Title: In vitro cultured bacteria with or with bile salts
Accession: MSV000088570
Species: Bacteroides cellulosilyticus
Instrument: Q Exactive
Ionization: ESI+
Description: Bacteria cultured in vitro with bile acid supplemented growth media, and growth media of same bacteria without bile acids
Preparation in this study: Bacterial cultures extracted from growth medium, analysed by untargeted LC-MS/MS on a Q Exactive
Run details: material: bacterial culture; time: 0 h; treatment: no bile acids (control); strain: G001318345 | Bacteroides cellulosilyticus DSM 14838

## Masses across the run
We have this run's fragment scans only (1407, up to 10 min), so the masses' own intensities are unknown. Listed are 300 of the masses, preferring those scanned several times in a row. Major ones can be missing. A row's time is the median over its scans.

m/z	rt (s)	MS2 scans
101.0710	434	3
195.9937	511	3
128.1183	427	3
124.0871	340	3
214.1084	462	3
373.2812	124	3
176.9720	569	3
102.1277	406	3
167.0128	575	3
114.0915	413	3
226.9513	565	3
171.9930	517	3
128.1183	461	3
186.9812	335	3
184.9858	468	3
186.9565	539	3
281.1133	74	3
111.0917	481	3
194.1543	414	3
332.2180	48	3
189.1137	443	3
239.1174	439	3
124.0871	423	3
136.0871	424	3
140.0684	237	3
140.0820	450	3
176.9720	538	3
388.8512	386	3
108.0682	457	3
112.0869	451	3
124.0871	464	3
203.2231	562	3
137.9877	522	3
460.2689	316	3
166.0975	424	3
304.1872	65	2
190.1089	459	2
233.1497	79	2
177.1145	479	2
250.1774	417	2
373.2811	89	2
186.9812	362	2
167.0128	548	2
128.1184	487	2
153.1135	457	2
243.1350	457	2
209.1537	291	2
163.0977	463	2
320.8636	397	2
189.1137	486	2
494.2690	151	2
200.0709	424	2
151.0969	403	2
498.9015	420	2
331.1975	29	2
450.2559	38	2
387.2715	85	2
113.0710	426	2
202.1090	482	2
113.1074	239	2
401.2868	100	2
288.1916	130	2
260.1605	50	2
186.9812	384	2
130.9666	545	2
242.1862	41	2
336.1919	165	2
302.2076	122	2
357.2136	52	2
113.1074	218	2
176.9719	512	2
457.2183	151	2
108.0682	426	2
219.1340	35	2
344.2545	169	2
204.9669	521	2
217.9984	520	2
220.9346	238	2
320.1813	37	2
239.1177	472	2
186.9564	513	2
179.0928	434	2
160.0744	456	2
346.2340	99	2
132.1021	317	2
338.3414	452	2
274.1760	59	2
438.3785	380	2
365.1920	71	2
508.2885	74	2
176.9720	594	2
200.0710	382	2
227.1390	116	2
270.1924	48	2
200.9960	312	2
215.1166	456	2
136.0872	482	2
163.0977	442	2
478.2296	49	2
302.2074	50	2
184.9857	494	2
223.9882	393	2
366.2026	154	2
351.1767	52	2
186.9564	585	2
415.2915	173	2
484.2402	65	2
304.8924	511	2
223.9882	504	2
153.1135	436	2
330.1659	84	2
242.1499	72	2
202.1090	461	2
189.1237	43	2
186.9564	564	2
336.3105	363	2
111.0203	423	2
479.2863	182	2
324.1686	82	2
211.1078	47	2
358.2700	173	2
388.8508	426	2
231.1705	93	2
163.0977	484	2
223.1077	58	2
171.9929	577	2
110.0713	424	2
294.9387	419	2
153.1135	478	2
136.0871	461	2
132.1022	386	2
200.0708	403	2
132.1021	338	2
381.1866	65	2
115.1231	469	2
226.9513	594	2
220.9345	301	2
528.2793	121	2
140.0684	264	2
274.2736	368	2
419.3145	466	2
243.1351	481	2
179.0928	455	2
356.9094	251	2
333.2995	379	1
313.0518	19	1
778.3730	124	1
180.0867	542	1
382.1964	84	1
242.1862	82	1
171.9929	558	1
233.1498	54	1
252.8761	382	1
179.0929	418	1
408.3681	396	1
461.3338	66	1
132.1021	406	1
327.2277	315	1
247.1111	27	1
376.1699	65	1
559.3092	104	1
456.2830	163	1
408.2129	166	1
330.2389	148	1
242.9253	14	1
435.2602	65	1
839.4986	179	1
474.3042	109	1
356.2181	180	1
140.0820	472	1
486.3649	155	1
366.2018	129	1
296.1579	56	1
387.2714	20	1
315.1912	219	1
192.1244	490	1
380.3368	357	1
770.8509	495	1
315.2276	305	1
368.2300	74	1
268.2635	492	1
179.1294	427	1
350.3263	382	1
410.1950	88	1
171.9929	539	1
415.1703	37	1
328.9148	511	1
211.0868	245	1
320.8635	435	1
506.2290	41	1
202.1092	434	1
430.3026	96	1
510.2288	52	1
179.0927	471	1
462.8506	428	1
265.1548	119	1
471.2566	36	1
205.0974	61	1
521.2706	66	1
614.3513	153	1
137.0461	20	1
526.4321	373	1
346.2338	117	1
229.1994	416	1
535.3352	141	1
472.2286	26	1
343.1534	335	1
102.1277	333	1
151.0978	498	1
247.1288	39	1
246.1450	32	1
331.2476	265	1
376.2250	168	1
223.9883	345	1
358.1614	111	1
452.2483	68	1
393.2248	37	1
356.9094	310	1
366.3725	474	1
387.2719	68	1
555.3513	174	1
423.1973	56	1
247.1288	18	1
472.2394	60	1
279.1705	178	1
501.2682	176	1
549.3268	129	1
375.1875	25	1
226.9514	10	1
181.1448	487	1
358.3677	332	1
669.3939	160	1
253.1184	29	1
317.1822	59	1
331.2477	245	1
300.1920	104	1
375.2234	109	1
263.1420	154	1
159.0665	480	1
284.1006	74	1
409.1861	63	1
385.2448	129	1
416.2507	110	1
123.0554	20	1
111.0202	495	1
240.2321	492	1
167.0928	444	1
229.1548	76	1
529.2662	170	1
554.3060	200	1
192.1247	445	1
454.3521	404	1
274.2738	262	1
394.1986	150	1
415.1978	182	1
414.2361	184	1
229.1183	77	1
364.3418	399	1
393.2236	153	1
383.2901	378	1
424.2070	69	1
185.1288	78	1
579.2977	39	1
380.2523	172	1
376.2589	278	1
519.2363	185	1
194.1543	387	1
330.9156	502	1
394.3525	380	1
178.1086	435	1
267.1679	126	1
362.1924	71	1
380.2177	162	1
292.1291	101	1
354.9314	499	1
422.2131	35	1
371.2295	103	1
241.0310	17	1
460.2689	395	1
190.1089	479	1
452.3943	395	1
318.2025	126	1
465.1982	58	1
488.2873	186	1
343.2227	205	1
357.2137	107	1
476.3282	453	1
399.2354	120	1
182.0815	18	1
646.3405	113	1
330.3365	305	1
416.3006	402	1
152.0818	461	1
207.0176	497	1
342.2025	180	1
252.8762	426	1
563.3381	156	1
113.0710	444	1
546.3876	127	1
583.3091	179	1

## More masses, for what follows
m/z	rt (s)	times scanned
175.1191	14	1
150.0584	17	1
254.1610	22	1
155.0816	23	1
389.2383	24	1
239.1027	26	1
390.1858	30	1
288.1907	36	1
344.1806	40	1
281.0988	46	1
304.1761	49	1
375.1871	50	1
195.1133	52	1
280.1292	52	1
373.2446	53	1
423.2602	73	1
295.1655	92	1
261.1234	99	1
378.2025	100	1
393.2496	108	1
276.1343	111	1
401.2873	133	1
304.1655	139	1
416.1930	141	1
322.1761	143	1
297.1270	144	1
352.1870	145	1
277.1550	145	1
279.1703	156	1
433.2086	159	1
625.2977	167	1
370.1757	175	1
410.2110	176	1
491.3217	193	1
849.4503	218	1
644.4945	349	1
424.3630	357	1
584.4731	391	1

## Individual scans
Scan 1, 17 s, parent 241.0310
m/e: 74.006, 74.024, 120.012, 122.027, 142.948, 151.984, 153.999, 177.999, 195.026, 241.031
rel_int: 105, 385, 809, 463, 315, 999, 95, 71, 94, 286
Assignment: Neutral formula C6H12N2O4S2 ([M+H]+); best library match Cystine, SMILES OC(=O)C(N)CSSCC(N)C(=O)O. No standard was run, so an isomer is possible. Compound class: Organic acids and derivatives > Carboxylic acids and derivatives.

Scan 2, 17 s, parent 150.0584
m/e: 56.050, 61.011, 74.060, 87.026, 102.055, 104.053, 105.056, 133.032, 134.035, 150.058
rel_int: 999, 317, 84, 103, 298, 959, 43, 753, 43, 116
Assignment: Level 2: Methionine | C5H11NO2S | [M+H]+ | CSCCC(N)C(=O)O. Class: Organic acids and derivatives > Carboxylic acids and derivatives.

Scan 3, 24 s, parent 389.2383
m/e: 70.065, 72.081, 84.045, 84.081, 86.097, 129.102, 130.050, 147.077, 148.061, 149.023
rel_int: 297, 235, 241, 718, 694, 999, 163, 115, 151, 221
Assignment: Tentatively Lys-Glu-Ile, CCC(C)C(NC(=O)C(CCC(=O)O)NC(=O)C(N)CCCCN)C(=O)O or a related isomer (C17H32N4O6, [M+H]+).

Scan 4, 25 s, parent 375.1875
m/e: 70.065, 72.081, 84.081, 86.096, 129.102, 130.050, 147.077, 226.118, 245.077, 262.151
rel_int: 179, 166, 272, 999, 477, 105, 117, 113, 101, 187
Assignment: Tentatively Ile-Glu-Asn, CCC(C)C(N)C(=O)NC(CCC(=O)O)C(=O)NC(CC(N)=O)C(=O)O or a related isomer (C15H26N4O7, [M+H]+).

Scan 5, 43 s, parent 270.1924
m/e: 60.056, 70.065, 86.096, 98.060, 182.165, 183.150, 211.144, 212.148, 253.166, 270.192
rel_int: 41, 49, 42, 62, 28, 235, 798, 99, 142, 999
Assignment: Tentatively cyclo(L-Leu-Arg), CC(C)CC1NC(=O)C(CCCNC(=N)N)NC1=O or a related isomer (C12H23N5O2, [M+H]+). Class: Carboxylic acids and derivatives.
Candidates for C12H23N5O2 [M+H]+, with the chance of each: cyclo(L-Leu-Arg), CC(C)CC1NC(=O)C(CCCNC(=N)N)NC1=O, p=36%; CCC(C)C1NC(=O)C(CCCNC(=N)N)NC1=O (in silico), p=8%; something else, p=56%

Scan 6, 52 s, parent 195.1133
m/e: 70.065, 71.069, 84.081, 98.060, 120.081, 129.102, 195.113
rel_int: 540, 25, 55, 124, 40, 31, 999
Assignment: Tentatively O=C1C2CCCN2C(=O)C2CCCN12 or a related isomer (C10H14N2O2, [M+H]+). Class: Carboxylic acids and derivatives.

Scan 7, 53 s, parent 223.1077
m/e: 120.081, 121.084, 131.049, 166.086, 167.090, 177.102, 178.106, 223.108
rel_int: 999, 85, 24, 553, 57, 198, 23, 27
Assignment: C11H14N2O3, seen as [M+H]+. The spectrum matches Glycyl-L-phenylalanine, c1ccc(CC(NC(=O)CN)C(=O)O)cc1 (MSI level 2). A positional isomer or stereoisomer could give the same spectrum. Belongs to Carboxylic acids and derivatives.

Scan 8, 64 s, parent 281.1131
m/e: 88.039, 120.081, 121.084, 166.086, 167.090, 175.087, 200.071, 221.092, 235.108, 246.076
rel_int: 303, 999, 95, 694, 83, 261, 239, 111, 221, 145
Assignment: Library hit: Asp-Phe; C13H16N2O5; [M+H]+; NC(CC(=O)O)C(O)=NC(Cc1ccccc1)C(=O)O. Belongs to Carboxylic acids and derivatives.

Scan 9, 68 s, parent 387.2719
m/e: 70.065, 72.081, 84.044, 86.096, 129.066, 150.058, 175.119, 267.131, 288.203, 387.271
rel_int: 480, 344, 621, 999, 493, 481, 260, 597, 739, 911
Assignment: Tentatively Ile-Arg-Val, CCC(C)C(N)C(=O)NC(CCCN=C(N)N)C(=O)NC(C(=O)O)C(C)C or a related isomer (C17H34N6O4, [M+H]+). Class: Polypeptides.

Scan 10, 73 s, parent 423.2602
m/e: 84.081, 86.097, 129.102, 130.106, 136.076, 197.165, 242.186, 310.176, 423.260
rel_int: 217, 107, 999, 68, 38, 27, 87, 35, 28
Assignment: Tentatively Lys-Leu-Tyr, CC(C)CC(NC(=O)C(N)CCCCN)C(=O)NC(Cc1ccc(O)cc1)C(=O)O or a related isomer (C21H34N4O5, [M+H]+). Class: Polypeptides.
Candidates for C21H34N4O5 [M+H]+, with the chance of each: Lys-Leu-Tyr, CC(C)CC(NC(=O)C(N)CCCCN)C(=O)NC(Cc1ccc(O)cc1)C(=O)O, p=24%; Lys-Ile-Tyr, CCC(C)C(NC(=O)C(N)CCCCN)C(=O)NC(Cc1ccc(O)cc1)C(=O)O, p=13%; Leu-Lys-Tyr, CC(C)CC(N)C(=O)NC(CCCCN)C(=O)NC(Cc1ccc(O)cc1)C(=O)O, p=11%; something else, p=52%

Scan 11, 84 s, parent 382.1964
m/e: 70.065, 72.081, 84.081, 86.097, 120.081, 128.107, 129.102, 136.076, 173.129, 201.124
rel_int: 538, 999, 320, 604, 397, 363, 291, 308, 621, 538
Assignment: Tentatively Val-Thr-Tyr, CC(C)C(N)C(=O)NC(C(=O)NC(Cc1ccc(O)cc1)C(=O)O)C(C)O or a related isomer (C18H27N3O6, [M+H]+).
Candidates for C18H27N3O6 [M+H]+, with the chance of each: Val-Thr-Tyr, CC(C)C(N)C(=O)NC(C(=O)NC(Cc1ccc(O)cc1)C(=O)O)C(C)O, p=10%; Thr-Val-Tyr, CC(C)C(NC(=O)C(N)C(C)O)C(=O)NC(Cc1ccc(O)cc1)C(=O)O, p=5%; something else, p=85%

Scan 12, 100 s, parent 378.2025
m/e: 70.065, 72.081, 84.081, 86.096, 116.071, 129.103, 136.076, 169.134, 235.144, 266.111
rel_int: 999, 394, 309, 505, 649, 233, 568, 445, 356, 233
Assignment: Tentatively Val-Tyr-Pro, CC(C)C(N)C(=O)NC(Cc1ccc(O)cc1)C(=O)N1CCCC1C(=O)O or a related isomer (C19H27N3O5, [M+H]+). Class: Carboxylic acids and derivatives.
Candidates for C19H27N3O5 [M+H]+, with the chance of each: Val-Tyr-Pro, CC(C)C(N)C(=O)NC(Cc1ccc(O)cc1)C(=O)N1CCCC1C(=O)O, p=25%; Tyr-Val-Pro, CC(C)C(NC(=O)C(N)Cc1ccc(O)cc1)C(=O)N1CCCC1C(=O)O, p=21%; something else, p=54%

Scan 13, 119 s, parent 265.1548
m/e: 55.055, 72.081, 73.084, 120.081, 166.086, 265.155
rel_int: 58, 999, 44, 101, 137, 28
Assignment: Putatively Valylphenylalanine (C14H20N2O3, [M+H]+): CC(C)C(N)C(=O)NC(Cc1ccccc1)C(=O)O. Belongs to Organic acids and derivatives / Carboxylic acids and derivatives.

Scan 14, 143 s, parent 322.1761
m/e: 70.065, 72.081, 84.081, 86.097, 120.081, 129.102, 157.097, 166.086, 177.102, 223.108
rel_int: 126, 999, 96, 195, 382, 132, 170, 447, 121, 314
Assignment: Tentatively Val-Gly-Phe, CC(C)C(N)C(=O)NCC(=O)NC(Cc1ccccc1)C(=O)O or a related isomer (C16H23N3O4, [M+H]+). Class: Polypeptides.

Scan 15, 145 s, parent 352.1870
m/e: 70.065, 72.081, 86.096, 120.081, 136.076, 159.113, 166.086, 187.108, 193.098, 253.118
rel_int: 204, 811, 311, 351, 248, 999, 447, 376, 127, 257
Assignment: Tentatively Val-Ser-Phe, CC(C)C(N)C(=O)NC(CO)C(=O)NC(Cc1ccccc1)C(=O)O or a related isomer (C17H25N3O5, [M+H]+). Class: Polypeptides.

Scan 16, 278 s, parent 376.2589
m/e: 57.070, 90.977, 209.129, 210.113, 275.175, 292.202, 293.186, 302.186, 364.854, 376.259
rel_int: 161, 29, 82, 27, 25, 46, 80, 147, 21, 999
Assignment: Likely CC(C)(C)C(=O)Nc1cc(NC(=O)C(C)(C)C)cc(NC(=O)C(C)(C)C)c1 (C21H33N3O3, [M+H]+).
Candidates for C21H33N3O3 [M+H]+, with the chance of each: CC(C)(C)C(=O)Nc1cc(NC(=O)C(C)(C)C)cc(NC(=O)C(C)(C)C)c1, p=73%; something else, p=27%

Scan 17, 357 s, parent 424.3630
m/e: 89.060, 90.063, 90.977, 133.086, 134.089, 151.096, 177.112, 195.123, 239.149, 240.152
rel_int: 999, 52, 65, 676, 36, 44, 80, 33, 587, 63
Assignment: Likely Laureth-5, CCCCCCCCCCCCOCCOCCOCCOCCOCCO or a close isomer (C22H46O6, [M+NH4]+). Class: Organooxygen compounds.
Candidates for C22H46O6 [M+NH4]+, with the chance of each: Laureth-5, CCCCCCCCCCCCOCCOCCOCCOCCOCCO, p=49%; CCCCCCCCCCC(C)OCCOCCOCCOCCOCCO, p=17%; CCCCCCCCCC(CC)OCCOCCOCCOCCOCCO, p=9%; CCCCCCCC(CCCC)OCCOCCOCCOCCOCCO, p=4%; something else, p=21%

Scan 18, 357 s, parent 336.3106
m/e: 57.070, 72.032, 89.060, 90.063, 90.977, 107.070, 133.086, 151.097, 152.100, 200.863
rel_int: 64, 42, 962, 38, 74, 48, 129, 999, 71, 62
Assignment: Likely Triethylene Glycol Monododecyl Ether, CCCCCCCCCCCCOCCOCCOCCO or a close isomer (C18H38O4, [M+NH4]+). Class: Organooxygen compounds.

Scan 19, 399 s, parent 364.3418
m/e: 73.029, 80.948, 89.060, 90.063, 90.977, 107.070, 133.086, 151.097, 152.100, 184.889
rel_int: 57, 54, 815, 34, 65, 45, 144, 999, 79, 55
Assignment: Tentatively 2-[2-(2-tetradecoxyethoxy)ethoxy]ethanol, CCCCCCCCCCCCCCOCCOCCOCCO or a related isomer (C20H42O4, [M+NH4]+). Class: Organooxygen compounds.

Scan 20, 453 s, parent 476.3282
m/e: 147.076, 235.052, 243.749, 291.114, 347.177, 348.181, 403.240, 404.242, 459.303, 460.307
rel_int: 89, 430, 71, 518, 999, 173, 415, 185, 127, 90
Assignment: Tentatively bis(2,4-ditert-butylphenyl) hydrogen phosphite, CC(C)(C)c1ccc(OP(O)Oc2ccc(C(C)(C)C)cc2C(C)(C)C)c(C(C)(C)C)c1 (C28H43O3P, [M+NH4]+). Class: Benzene and substituted derivatives.
Candidates for C28H43O3P [M+NH4]+, with the chance of each: bis(2,4-ditert-butylphenyl) hydrogen phosphite, CC(C)(C)c1ccc(OP(O)Oc2ccc(C(C)(C)C)cc2C(C)(C)C)c(C(C)(C)C)c1, p=58%; something else, p=42%

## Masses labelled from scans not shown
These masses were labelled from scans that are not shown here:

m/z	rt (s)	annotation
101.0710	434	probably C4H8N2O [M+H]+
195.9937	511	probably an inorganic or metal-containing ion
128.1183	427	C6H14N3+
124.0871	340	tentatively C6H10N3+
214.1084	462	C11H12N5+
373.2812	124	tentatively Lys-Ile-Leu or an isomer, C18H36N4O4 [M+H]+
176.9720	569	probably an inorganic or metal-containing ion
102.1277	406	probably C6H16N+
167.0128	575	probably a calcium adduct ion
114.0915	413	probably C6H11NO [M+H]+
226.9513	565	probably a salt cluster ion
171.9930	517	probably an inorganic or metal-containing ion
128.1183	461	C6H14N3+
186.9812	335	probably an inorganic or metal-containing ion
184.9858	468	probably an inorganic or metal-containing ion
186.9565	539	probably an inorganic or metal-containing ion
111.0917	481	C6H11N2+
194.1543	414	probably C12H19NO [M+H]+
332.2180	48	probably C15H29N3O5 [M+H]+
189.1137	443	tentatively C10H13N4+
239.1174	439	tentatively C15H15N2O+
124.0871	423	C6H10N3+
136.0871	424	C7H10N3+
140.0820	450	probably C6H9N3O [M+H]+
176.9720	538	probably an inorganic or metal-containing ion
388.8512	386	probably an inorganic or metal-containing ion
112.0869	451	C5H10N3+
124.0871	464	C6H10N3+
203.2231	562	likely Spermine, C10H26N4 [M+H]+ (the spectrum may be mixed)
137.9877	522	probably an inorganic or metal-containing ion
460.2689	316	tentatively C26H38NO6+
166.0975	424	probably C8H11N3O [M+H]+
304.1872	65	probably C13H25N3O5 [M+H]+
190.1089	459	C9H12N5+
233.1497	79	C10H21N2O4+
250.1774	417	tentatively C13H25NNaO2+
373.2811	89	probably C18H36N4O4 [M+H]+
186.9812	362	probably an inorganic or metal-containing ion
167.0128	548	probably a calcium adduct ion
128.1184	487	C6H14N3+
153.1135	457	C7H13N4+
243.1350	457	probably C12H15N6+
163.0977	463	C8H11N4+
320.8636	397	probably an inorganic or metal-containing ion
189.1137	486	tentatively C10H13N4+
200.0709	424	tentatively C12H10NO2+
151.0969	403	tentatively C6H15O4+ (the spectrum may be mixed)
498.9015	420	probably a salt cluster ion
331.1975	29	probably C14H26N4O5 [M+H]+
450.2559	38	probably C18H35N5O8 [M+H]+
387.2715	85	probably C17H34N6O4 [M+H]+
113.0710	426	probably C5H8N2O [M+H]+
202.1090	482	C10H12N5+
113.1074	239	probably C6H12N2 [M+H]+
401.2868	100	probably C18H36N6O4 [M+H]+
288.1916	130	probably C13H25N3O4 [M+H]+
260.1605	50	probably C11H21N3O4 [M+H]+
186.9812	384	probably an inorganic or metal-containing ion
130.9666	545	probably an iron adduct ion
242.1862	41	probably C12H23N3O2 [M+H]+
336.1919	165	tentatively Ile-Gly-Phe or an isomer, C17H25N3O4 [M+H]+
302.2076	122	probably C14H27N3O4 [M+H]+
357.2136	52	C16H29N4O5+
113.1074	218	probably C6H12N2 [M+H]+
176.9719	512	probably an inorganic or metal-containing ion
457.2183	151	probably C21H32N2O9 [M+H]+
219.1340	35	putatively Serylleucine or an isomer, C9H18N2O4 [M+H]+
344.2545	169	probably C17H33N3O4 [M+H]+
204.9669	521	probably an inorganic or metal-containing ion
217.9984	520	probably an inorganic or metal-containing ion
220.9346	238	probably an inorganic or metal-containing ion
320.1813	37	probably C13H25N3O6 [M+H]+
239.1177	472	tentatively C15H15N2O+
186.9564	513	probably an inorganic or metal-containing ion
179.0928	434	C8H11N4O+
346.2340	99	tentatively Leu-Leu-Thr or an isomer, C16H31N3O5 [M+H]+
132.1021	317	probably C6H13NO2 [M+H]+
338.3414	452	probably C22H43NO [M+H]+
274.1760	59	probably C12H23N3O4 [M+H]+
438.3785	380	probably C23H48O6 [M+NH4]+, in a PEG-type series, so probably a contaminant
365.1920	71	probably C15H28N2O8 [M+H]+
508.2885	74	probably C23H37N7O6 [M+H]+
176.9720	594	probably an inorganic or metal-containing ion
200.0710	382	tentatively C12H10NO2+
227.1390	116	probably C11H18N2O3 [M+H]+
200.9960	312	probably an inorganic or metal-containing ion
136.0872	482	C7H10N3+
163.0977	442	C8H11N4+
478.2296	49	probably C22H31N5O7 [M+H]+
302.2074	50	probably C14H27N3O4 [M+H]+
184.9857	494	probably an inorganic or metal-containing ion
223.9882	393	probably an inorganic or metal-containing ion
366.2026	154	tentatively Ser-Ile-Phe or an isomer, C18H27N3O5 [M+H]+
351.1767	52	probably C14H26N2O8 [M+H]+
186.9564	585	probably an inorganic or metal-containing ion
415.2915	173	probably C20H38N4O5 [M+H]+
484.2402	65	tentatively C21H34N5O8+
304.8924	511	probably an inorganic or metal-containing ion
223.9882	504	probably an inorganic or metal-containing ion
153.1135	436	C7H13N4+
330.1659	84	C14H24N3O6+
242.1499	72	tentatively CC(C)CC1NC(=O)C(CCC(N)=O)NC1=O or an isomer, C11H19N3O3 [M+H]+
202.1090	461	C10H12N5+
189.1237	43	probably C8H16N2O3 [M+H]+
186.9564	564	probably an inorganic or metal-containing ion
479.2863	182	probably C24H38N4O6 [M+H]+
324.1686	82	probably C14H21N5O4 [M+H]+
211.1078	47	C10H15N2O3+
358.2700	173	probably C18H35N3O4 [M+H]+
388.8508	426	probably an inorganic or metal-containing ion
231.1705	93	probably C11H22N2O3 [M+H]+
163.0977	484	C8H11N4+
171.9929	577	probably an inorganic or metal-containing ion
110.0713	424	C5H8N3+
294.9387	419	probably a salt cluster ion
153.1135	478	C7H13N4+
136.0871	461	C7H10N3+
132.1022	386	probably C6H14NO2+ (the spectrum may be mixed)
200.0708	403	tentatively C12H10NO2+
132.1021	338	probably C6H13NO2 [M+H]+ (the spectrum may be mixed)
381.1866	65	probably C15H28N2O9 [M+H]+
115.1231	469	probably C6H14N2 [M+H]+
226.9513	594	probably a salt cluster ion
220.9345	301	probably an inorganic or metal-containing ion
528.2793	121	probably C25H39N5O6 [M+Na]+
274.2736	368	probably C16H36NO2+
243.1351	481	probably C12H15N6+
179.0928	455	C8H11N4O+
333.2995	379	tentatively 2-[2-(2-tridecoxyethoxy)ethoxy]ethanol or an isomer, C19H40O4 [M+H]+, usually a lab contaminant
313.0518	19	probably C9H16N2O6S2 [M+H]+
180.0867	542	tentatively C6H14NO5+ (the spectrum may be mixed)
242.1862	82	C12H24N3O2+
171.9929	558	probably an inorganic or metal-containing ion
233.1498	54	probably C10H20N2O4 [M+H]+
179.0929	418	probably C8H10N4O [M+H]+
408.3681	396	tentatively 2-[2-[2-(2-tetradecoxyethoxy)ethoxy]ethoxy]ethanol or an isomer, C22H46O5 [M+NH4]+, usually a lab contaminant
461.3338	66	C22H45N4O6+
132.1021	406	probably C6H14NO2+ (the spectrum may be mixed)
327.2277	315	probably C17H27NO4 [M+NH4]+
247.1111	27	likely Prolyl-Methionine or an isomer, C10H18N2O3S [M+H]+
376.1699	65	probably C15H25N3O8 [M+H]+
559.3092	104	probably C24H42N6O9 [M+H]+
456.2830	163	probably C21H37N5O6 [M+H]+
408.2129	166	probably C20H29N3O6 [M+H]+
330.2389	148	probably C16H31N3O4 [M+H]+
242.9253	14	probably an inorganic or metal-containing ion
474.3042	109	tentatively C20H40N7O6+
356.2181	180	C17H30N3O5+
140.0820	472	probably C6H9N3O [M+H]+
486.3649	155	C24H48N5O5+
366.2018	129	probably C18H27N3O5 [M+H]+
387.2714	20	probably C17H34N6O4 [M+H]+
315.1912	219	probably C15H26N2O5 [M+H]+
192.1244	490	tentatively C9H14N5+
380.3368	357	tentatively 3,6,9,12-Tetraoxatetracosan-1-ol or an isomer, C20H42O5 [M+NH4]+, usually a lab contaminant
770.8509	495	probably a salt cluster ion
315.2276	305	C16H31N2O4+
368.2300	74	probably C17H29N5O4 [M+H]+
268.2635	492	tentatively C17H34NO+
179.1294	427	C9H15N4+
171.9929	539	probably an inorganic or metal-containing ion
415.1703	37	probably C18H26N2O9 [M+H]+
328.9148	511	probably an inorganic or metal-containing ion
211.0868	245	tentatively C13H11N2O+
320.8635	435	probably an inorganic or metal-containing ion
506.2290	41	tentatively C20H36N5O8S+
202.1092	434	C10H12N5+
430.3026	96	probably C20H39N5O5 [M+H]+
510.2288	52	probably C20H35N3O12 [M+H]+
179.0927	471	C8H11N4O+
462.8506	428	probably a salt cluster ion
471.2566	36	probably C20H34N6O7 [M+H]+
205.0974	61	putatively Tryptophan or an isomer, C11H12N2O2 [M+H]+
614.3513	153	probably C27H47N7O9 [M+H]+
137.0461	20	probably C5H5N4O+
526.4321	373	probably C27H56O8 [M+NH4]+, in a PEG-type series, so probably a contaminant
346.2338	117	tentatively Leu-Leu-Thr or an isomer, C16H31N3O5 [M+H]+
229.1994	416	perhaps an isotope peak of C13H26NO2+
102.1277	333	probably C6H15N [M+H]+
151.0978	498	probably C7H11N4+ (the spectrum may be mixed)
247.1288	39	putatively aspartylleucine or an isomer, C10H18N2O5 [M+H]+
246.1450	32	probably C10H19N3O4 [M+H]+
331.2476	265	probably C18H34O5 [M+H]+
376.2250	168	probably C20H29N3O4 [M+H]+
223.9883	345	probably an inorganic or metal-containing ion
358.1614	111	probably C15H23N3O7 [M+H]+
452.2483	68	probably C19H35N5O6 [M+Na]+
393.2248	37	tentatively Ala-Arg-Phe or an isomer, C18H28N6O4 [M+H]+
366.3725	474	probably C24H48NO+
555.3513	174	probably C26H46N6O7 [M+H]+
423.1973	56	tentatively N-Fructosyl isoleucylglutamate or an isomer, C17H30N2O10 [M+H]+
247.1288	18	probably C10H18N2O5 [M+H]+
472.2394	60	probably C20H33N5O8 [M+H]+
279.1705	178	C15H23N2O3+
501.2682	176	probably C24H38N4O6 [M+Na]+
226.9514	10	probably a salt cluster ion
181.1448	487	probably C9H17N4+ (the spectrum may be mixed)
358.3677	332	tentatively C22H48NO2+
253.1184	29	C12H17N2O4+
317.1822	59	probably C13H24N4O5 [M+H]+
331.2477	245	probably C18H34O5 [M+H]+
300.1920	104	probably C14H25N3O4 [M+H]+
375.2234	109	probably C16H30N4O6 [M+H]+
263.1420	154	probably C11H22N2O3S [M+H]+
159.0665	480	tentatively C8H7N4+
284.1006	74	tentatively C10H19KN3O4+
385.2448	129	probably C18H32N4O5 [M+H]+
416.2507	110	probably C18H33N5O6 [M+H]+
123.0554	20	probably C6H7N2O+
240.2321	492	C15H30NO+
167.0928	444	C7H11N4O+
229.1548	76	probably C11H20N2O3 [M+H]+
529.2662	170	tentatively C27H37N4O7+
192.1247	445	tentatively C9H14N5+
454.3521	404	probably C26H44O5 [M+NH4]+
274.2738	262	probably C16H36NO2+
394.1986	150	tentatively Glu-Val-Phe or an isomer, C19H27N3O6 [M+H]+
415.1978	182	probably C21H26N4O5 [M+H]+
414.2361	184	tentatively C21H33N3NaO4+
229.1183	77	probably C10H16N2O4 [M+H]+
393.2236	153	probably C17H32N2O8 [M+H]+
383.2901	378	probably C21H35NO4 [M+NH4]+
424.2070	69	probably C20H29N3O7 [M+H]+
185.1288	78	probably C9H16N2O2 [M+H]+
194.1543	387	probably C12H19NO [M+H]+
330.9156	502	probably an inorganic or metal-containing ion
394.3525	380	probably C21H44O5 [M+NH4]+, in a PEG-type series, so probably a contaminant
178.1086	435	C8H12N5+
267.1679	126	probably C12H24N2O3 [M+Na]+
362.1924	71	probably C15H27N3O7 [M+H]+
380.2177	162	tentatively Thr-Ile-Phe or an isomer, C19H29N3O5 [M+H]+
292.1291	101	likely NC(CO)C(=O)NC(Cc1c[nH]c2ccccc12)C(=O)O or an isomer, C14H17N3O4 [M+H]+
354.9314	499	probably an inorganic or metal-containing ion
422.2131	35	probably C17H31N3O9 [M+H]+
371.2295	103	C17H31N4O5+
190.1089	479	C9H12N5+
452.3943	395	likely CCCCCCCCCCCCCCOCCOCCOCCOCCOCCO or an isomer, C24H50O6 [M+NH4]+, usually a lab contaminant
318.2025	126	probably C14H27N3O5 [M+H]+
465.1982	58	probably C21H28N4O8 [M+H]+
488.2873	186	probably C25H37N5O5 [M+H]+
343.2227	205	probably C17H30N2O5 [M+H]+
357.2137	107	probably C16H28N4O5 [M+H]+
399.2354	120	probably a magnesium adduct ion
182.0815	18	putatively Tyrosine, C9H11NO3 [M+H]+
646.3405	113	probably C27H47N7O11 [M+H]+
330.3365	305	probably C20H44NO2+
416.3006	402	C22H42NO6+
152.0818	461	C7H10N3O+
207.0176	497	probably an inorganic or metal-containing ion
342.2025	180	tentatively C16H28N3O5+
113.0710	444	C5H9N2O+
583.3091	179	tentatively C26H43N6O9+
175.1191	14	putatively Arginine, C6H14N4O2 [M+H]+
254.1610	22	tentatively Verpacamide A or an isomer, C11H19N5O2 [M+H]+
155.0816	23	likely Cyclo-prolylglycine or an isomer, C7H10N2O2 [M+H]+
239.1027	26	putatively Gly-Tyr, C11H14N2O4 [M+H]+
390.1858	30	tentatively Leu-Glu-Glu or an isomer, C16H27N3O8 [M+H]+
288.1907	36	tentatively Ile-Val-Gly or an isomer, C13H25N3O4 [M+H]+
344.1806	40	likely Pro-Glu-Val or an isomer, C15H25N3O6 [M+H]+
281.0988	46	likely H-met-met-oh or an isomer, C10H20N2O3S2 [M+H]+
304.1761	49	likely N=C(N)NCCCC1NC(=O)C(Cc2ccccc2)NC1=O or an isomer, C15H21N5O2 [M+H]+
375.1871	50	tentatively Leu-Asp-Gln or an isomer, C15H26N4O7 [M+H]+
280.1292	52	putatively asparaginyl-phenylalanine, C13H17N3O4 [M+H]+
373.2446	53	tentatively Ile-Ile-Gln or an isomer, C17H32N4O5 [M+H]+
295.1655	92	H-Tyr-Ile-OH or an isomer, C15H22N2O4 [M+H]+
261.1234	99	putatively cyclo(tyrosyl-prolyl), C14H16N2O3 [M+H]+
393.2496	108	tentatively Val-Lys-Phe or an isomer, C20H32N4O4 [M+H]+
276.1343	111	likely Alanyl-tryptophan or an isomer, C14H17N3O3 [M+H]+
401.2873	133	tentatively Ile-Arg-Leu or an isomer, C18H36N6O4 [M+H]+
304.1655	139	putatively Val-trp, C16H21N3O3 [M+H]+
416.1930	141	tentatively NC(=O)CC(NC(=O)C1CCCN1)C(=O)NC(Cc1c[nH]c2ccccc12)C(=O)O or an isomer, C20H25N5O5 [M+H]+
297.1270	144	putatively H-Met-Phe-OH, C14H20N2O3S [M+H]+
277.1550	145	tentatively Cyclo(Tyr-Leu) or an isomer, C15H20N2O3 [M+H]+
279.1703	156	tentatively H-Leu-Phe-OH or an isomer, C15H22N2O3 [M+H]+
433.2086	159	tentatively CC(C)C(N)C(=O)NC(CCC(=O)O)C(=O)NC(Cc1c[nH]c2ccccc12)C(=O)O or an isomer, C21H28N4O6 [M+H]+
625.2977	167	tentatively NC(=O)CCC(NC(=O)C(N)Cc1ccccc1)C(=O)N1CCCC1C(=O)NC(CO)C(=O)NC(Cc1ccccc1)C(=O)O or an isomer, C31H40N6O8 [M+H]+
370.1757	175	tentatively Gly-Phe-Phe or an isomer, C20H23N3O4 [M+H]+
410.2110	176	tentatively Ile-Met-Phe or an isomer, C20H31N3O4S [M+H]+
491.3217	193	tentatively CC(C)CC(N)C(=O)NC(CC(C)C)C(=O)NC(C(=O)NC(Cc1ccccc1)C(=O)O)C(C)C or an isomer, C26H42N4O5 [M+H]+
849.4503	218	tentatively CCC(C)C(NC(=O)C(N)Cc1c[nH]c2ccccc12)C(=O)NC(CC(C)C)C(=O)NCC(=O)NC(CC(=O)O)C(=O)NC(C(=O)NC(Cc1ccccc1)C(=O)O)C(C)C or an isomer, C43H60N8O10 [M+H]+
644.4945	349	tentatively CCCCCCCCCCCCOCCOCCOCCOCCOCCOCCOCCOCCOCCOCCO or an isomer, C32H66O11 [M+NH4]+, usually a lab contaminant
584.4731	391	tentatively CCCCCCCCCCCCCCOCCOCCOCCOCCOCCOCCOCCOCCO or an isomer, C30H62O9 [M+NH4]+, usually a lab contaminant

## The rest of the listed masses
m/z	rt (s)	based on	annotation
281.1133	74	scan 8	putatively Asp-Phe, C13H16N2O5 [M+H]+
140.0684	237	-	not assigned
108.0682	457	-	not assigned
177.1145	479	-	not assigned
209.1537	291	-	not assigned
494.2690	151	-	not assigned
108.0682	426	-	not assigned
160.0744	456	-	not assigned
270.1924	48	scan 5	tentatively cyclo(L-Leu-Arg) or an isomer, C12H23N5O2 [M+H]+
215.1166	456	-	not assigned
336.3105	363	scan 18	likely Triethylene Glycol Monododecyl Ether or an isomer, C18H38O4 [M+NH4]+, usually a lab contaminant
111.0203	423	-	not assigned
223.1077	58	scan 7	putatively Glycyl-L-phenylalanine, C11H14N2O3 [M+H]+
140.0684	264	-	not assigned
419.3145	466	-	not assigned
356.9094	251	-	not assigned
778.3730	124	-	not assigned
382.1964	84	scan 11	tentatively Val-Thr-Tyr or an isomer, C18H27N3O6 [M+H]+
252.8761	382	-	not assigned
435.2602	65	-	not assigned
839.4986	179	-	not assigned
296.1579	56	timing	probably [M+Na]+ of the molecule that gives 274.1760 (C12H23N3O4)
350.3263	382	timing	probably [M+NH4]+ of the molecule that gives 333.2995 (tentatively 2-[2-(2-tridecoxyethoxy)ethoxy]ethanol or an isomer), usually a lab contaminant
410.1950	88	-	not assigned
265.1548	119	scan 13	putatively Valylphenylalanine, C14H20N2O3 [M+H]+
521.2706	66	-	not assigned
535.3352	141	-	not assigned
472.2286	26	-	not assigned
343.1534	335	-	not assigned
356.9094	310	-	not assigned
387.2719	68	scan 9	tentatively Ile-Arg-Val or an isomer, C17H34N6O4 [M+H]+
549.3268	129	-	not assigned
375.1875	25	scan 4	tentatively Ile-Glu-Asn or an isomer, C15H26N4O7 [M+H]+
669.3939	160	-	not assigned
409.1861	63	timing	probably [2M+H]+ of the molecule that gives 205.0974 (putatively Tryptophan or an isomer)
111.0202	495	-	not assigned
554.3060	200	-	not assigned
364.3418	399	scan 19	tentatively 2-[2-(2-tetradecoxyethoxy)ethoxy]ethanol or an isomer, C20H42O4 [M+NH4]+, usually a lab contaminant
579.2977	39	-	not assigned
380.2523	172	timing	probably [M+Na]+ of the molecule that gives 358.2700 (C18H35N3O4)
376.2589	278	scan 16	likely CC(C)(C)C(=O)Nc1cc(NC(=O)C(C)(C)C)cc(NC(=O)C(C)(C)C)c1, C21H33N3O3 [M+H]+, usually a lab contaminant
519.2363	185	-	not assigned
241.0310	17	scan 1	putatively Cystine, C6H12N2O4S2 [M+H]+
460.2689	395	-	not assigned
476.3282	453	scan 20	tentatively bis(2,4-ditert-butylphenyl) hydrogen phosphite, C28H43O3P [M+NH4]+, usually a lab contaminant
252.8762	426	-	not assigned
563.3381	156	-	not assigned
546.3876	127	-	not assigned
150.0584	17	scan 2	putatively Methionine, C5H11NO2S [M+H]+
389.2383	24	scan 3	tentatively Lys-Glu-Ile or an isomer, C17H32N4O6 [M+H]+
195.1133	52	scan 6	tentatively O=C1C2CCCN2C(=O)C2CCCN12 or an isomer, C10H14N2O2 [M+H]+
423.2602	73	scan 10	tentatively Lys-Leu-Tyr or an isomer, C21H34N4O5 [M+H]+
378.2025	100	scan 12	tentatively Val-Tyr-Pro or an isomer, C19H27N3O5 [M+H]+
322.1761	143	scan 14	tentatively Val-Gly-Phe or an isomer, C16H23N3O4 [M+H]+
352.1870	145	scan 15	tentatively Val-Ser-Phe or an isomer, C17H25N3O5 [M+H]+
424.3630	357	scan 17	likely Laureth-5 or an isomer, C22H46O6 [M+NH4]+, usually a lab contaminant

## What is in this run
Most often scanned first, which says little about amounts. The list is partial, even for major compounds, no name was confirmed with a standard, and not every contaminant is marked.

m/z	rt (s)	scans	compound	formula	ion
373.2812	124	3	tentatively Lys-Ile-Leu or an isomer	C18H36N4O4	[M+H]+
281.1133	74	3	putatively Asp-Phe	C13H16N2O5	[M+H]+
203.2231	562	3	likely Spermine (the spectrum may be mixed)	C10H26N4	[M+H]+
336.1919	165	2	tentatively Ile-Gly-Phe or an isomer	C17H25N3O4	[M+H]+
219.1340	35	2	putatively Serylleucine or an isomer	C9H18N2O4	[M+H]+
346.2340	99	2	tentatively Leu-Leu-Thr or an isomer	C16H31N3O5	[M+H]+
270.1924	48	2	tentatively cyclo(L-Leu-Arg) or an isomer	C12H23N5O2	[M+H]+
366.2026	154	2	tentatively Ser-Ile-Phe or an isomer	C18H27N3O5	[M+H]+
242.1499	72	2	tentatively CC(C)CC1NC(=O)C(CCC(N)=O)NC1=O or an isomer	C11H19N3O3	[M+H]+
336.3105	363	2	likely Triethylene Glycol Monododecyl Ether or an isomer, usually a lab contaminant	C18H38O4	[M+NH4]+
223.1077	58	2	putatively Glycyl-L-phenylalanine	C11H14N2O3	[M+H]+
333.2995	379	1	tentatively 2-[2-(2-tridecoxyethoxy)ethoxy]ethanol or an isomer, usually a lab contaminant	C19H40O4	[M+H]+
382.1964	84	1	tentatively Val-Thr-Tyr or an isomer	C18H27N3O6	[M+H]+
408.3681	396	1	tentatively 2-[2-[2-(2-tetradecoxyethoxy)ethoxy]ethoxy]ethanol or an isomer, usually a lab contaminant	C22H46O5	[M+NH4]+
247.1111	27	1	likely Prolyl-Methionine or an isomer	C10H18N2O3S	[M+H]+
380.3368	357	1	tentatively 3,6,9,12-Tetraoxatetracosan-1-ol or an isomer, usually a lab contaminant	C20H42O5	[M+NH4]+
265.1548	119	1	putatively Valylphenylalanine	C14H20N2O3	[M+H]+
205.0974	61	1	putatively Tryptophan or an isomer	C11H12N2O2	[M+H]+
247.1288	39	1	putatively aspartylleucine or an isomer	C10H18N2O5	[M+H]+
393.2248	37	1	tentatively Ala-Arg-Phe or an isomer	C18H28N6O4	[M+H]+
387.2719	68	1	tentatively Ile-Arg-Val or an isomer	C17H34N6O4	[M+H]+
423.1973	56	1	tentatively N-Fructosyl isoleucylglutamate or an isomer	C17H30N2O10	[M+H]+
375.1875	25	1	tentatively Ile-Glu-Asn or an isomer	C15H26N4O7	[M+H]+
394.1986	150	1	tentatively Glu-Val-Phe or an isomer	C19H27N3O6	[M+H]+
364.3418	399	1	tentatively 2-[2-(2-tetradecoxyethoxy)ethoxy]ethanol or an isomer, usually a lab contaminant	C20H42O4	[M+NH4]+
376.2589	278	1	likely CC(C)(C)C(=O)Nc1cc(NC(=O)C(C)(C)C)cc(NC(=O)C(C)(C)C)c1, usually a lab contaminant	C21H33N3O3	[M+H]+
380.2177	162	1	tentatively Thr-Ile-Phe or an isomer	C19H29N3O5	[M+H]+
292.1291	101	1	likely NC(CO)C(=O)NC(Cc1c[nH]c2ccccc12)C(=O)O or an isomer	C14H17N3O4	[M+H]+
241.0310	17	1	putatively Cystine	C6H12N2O4S2	[M+H]+
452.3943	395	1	likely CCCCCCCCCCCCCCOCCOCCOCCOCCOCCO or an isomer, usually a lab contaminant	C24H50O6	[M+NH4]+
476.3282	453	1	tentatively bis(2,4-ditert-butylphenyl) hydrogen phosphite, usually a lab contaminant	C28H43O3P	[M+NH4]+
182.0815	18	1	putatively Tyrosine	C9H11NO3	[M+H]+
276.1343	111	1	likely Alanyl-tryptophan or an isomer	C14H17N3O3	[M+H]+
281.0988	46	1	likely H-met-met-oh or an isomer	C10H20N2O3S2	[M+H]+
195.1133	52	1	tentatively O=C1C2CCCN2C(=O)C2CCCN12 or an isomer	C10H14N2O2	[M+H]+
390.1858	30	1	tentatively Leu-Glu-Glu or an isomer	C16H27N3O8	[M+H]+
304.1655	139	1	putatively Val-trp	C16H21N3O3	[M+H]+
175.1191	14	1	putatively Arginine	C6H14N4O2	[M+H]+
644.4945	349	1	tentatively CCCCCCCCCCCCOCCOCCOCCOCCOCCOCCOCCOCCOCCOCCO or an isomer, usually a lab contaminant	C32H66O11	[M+NH4]+
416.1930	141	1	tentatively NC(=O)CC(NC(=O)C1CCCN1)C(=O)NC(Cc1c[nH]c2ccccc12)C(=O)O or an isomer	C20H25N5O5	[M+H]+
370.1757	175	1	tentatively Gly-Phe-Phe or an isomer	C20H23N3O4	[M+H]+
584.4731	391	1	tentatively CCCCCCCCCCCCCCOCCOCCOCCOCCOCCOCCOCCOCCO or an isomer, usually a lab contaminant	C30H62O9	[M+NH4]+
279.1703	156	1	tentatively H-Leu-Phe-OH or an isomer	C15H22N2O3	[M+H]+
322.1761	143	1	tentatively Val-Gly-Phe or an isomer	C16H23N3O4	[M+H]+
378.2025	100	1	tentatively Val-Tyr-Pro or an isomer	C19H27N3O5	[M+H]+
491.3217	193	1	tentatively CC(C)CC(N)C(=O)NC(CC(C)C)C(=O)NC(C(=O)NC(Cc1ccccc1)C(=O)O)C(C)C or an isomer	C26H42N4O5	[M+H]+
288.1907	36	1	tentatively Ile-Val-Gly or an isomer	C13H25N3O4	[M+H]+
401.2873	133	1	tentatively Ile-Arg-Leu or an isomer	C18H36N6O4	[M+H]+
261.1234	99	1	putatively cyclo(tyrosyl-prolyl)	C14H16N2O3	[M+H]+
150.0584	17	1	putatively Methionine	C5H11NO2S	[M+H]+
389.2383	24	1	tentatively Lys-Glu-Ile or an isomer	C17H32N4O6	[M+H]+
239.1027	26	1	putatively Gly-Tyr	C11H14N2O4	[M+H]+
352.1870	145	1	tentatively Val-Ser-Phe or an isomer	C17H25N3O5	[M+H]+
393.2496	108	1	tentatively Val-Lys-Phe or an isomer	C20H32N4O4	[M+H]+
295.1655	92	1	H-Tyr-Ile-OH or an isomer	C15H22N2O4	[M+H]+
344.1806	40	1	likely Pro-Glu-Val or an isomer	C15H25N3O6	[M+H]+
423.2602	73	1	tentatively Lys-Leu-Tyr or an isomer	C21H34N4O5	[M+H]+
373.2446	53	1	tentatively Ile-Ile-Gln or an isomer	C17H32N4O5	[M+H]+
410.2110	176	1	tentatively Ile-Met-Phe or an isomer	C20H31N3O4S	[M+H]+
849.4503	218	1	tentatively CCC(C)C(NC(=O)C(N)Cc1c[nH]c2ccccc12)C(=O)NC(CC(C)C)C(=O)NCC(=O)NC(CC(=O)O)C(=O)NC(C(=O)NC(Cc1ccccc1)C(=O)O)C(C)C or an isomer	C43H60N8O10	[M+H]+
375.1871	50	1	tentatively Leu-Asp-Gln or an isomer	C15H26N4O7	[M+H]+
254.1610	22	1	tentatively Verpacamide A or an isomer	C11H19N5O2	[M+H]+
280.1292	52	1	putatively asparaginyl-phenylalanine	C13H17N3O4	[M+H]+
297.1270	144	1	putatively H-Met-Phe-OH	C14H20N2O3S	[M+H]+
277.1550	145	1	tentatively Cyclo(Tyr-Leu) or an isomer	C15H20N2O3	[M+H]+
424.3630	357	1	likely Laureth-5 or an isomer, usually a lab contaminant	C22H46O6	[M+NH4]+
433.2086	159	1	tentatively CC(C)C(N)C(=O)NC(CCC(=O)O)C(=O)NC(Cc1c[nH]c2ccccc12)C(=O)O or an isomer	C21H28N4O6	[M+H]+
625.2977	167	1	tentatively NC(=O)CCC(NC(=O)C(N)Cc1ccccc1)C(=O)N1CCCC1C(=O)NC(CO)C(=O)NC(Cc1ccccc1)C(=O)O or an isomer	C31H40N6O8	[M+H]+
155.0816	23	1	likely Cyclo-prolylglycine or an isomer	C7H10N2O2	[M+H]+
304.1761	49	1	likely N=C(N)NCCCC1NC(=O)C(Cc2ccccc2)NC1=O or an isomer	C15H21N5O2	[M+H]+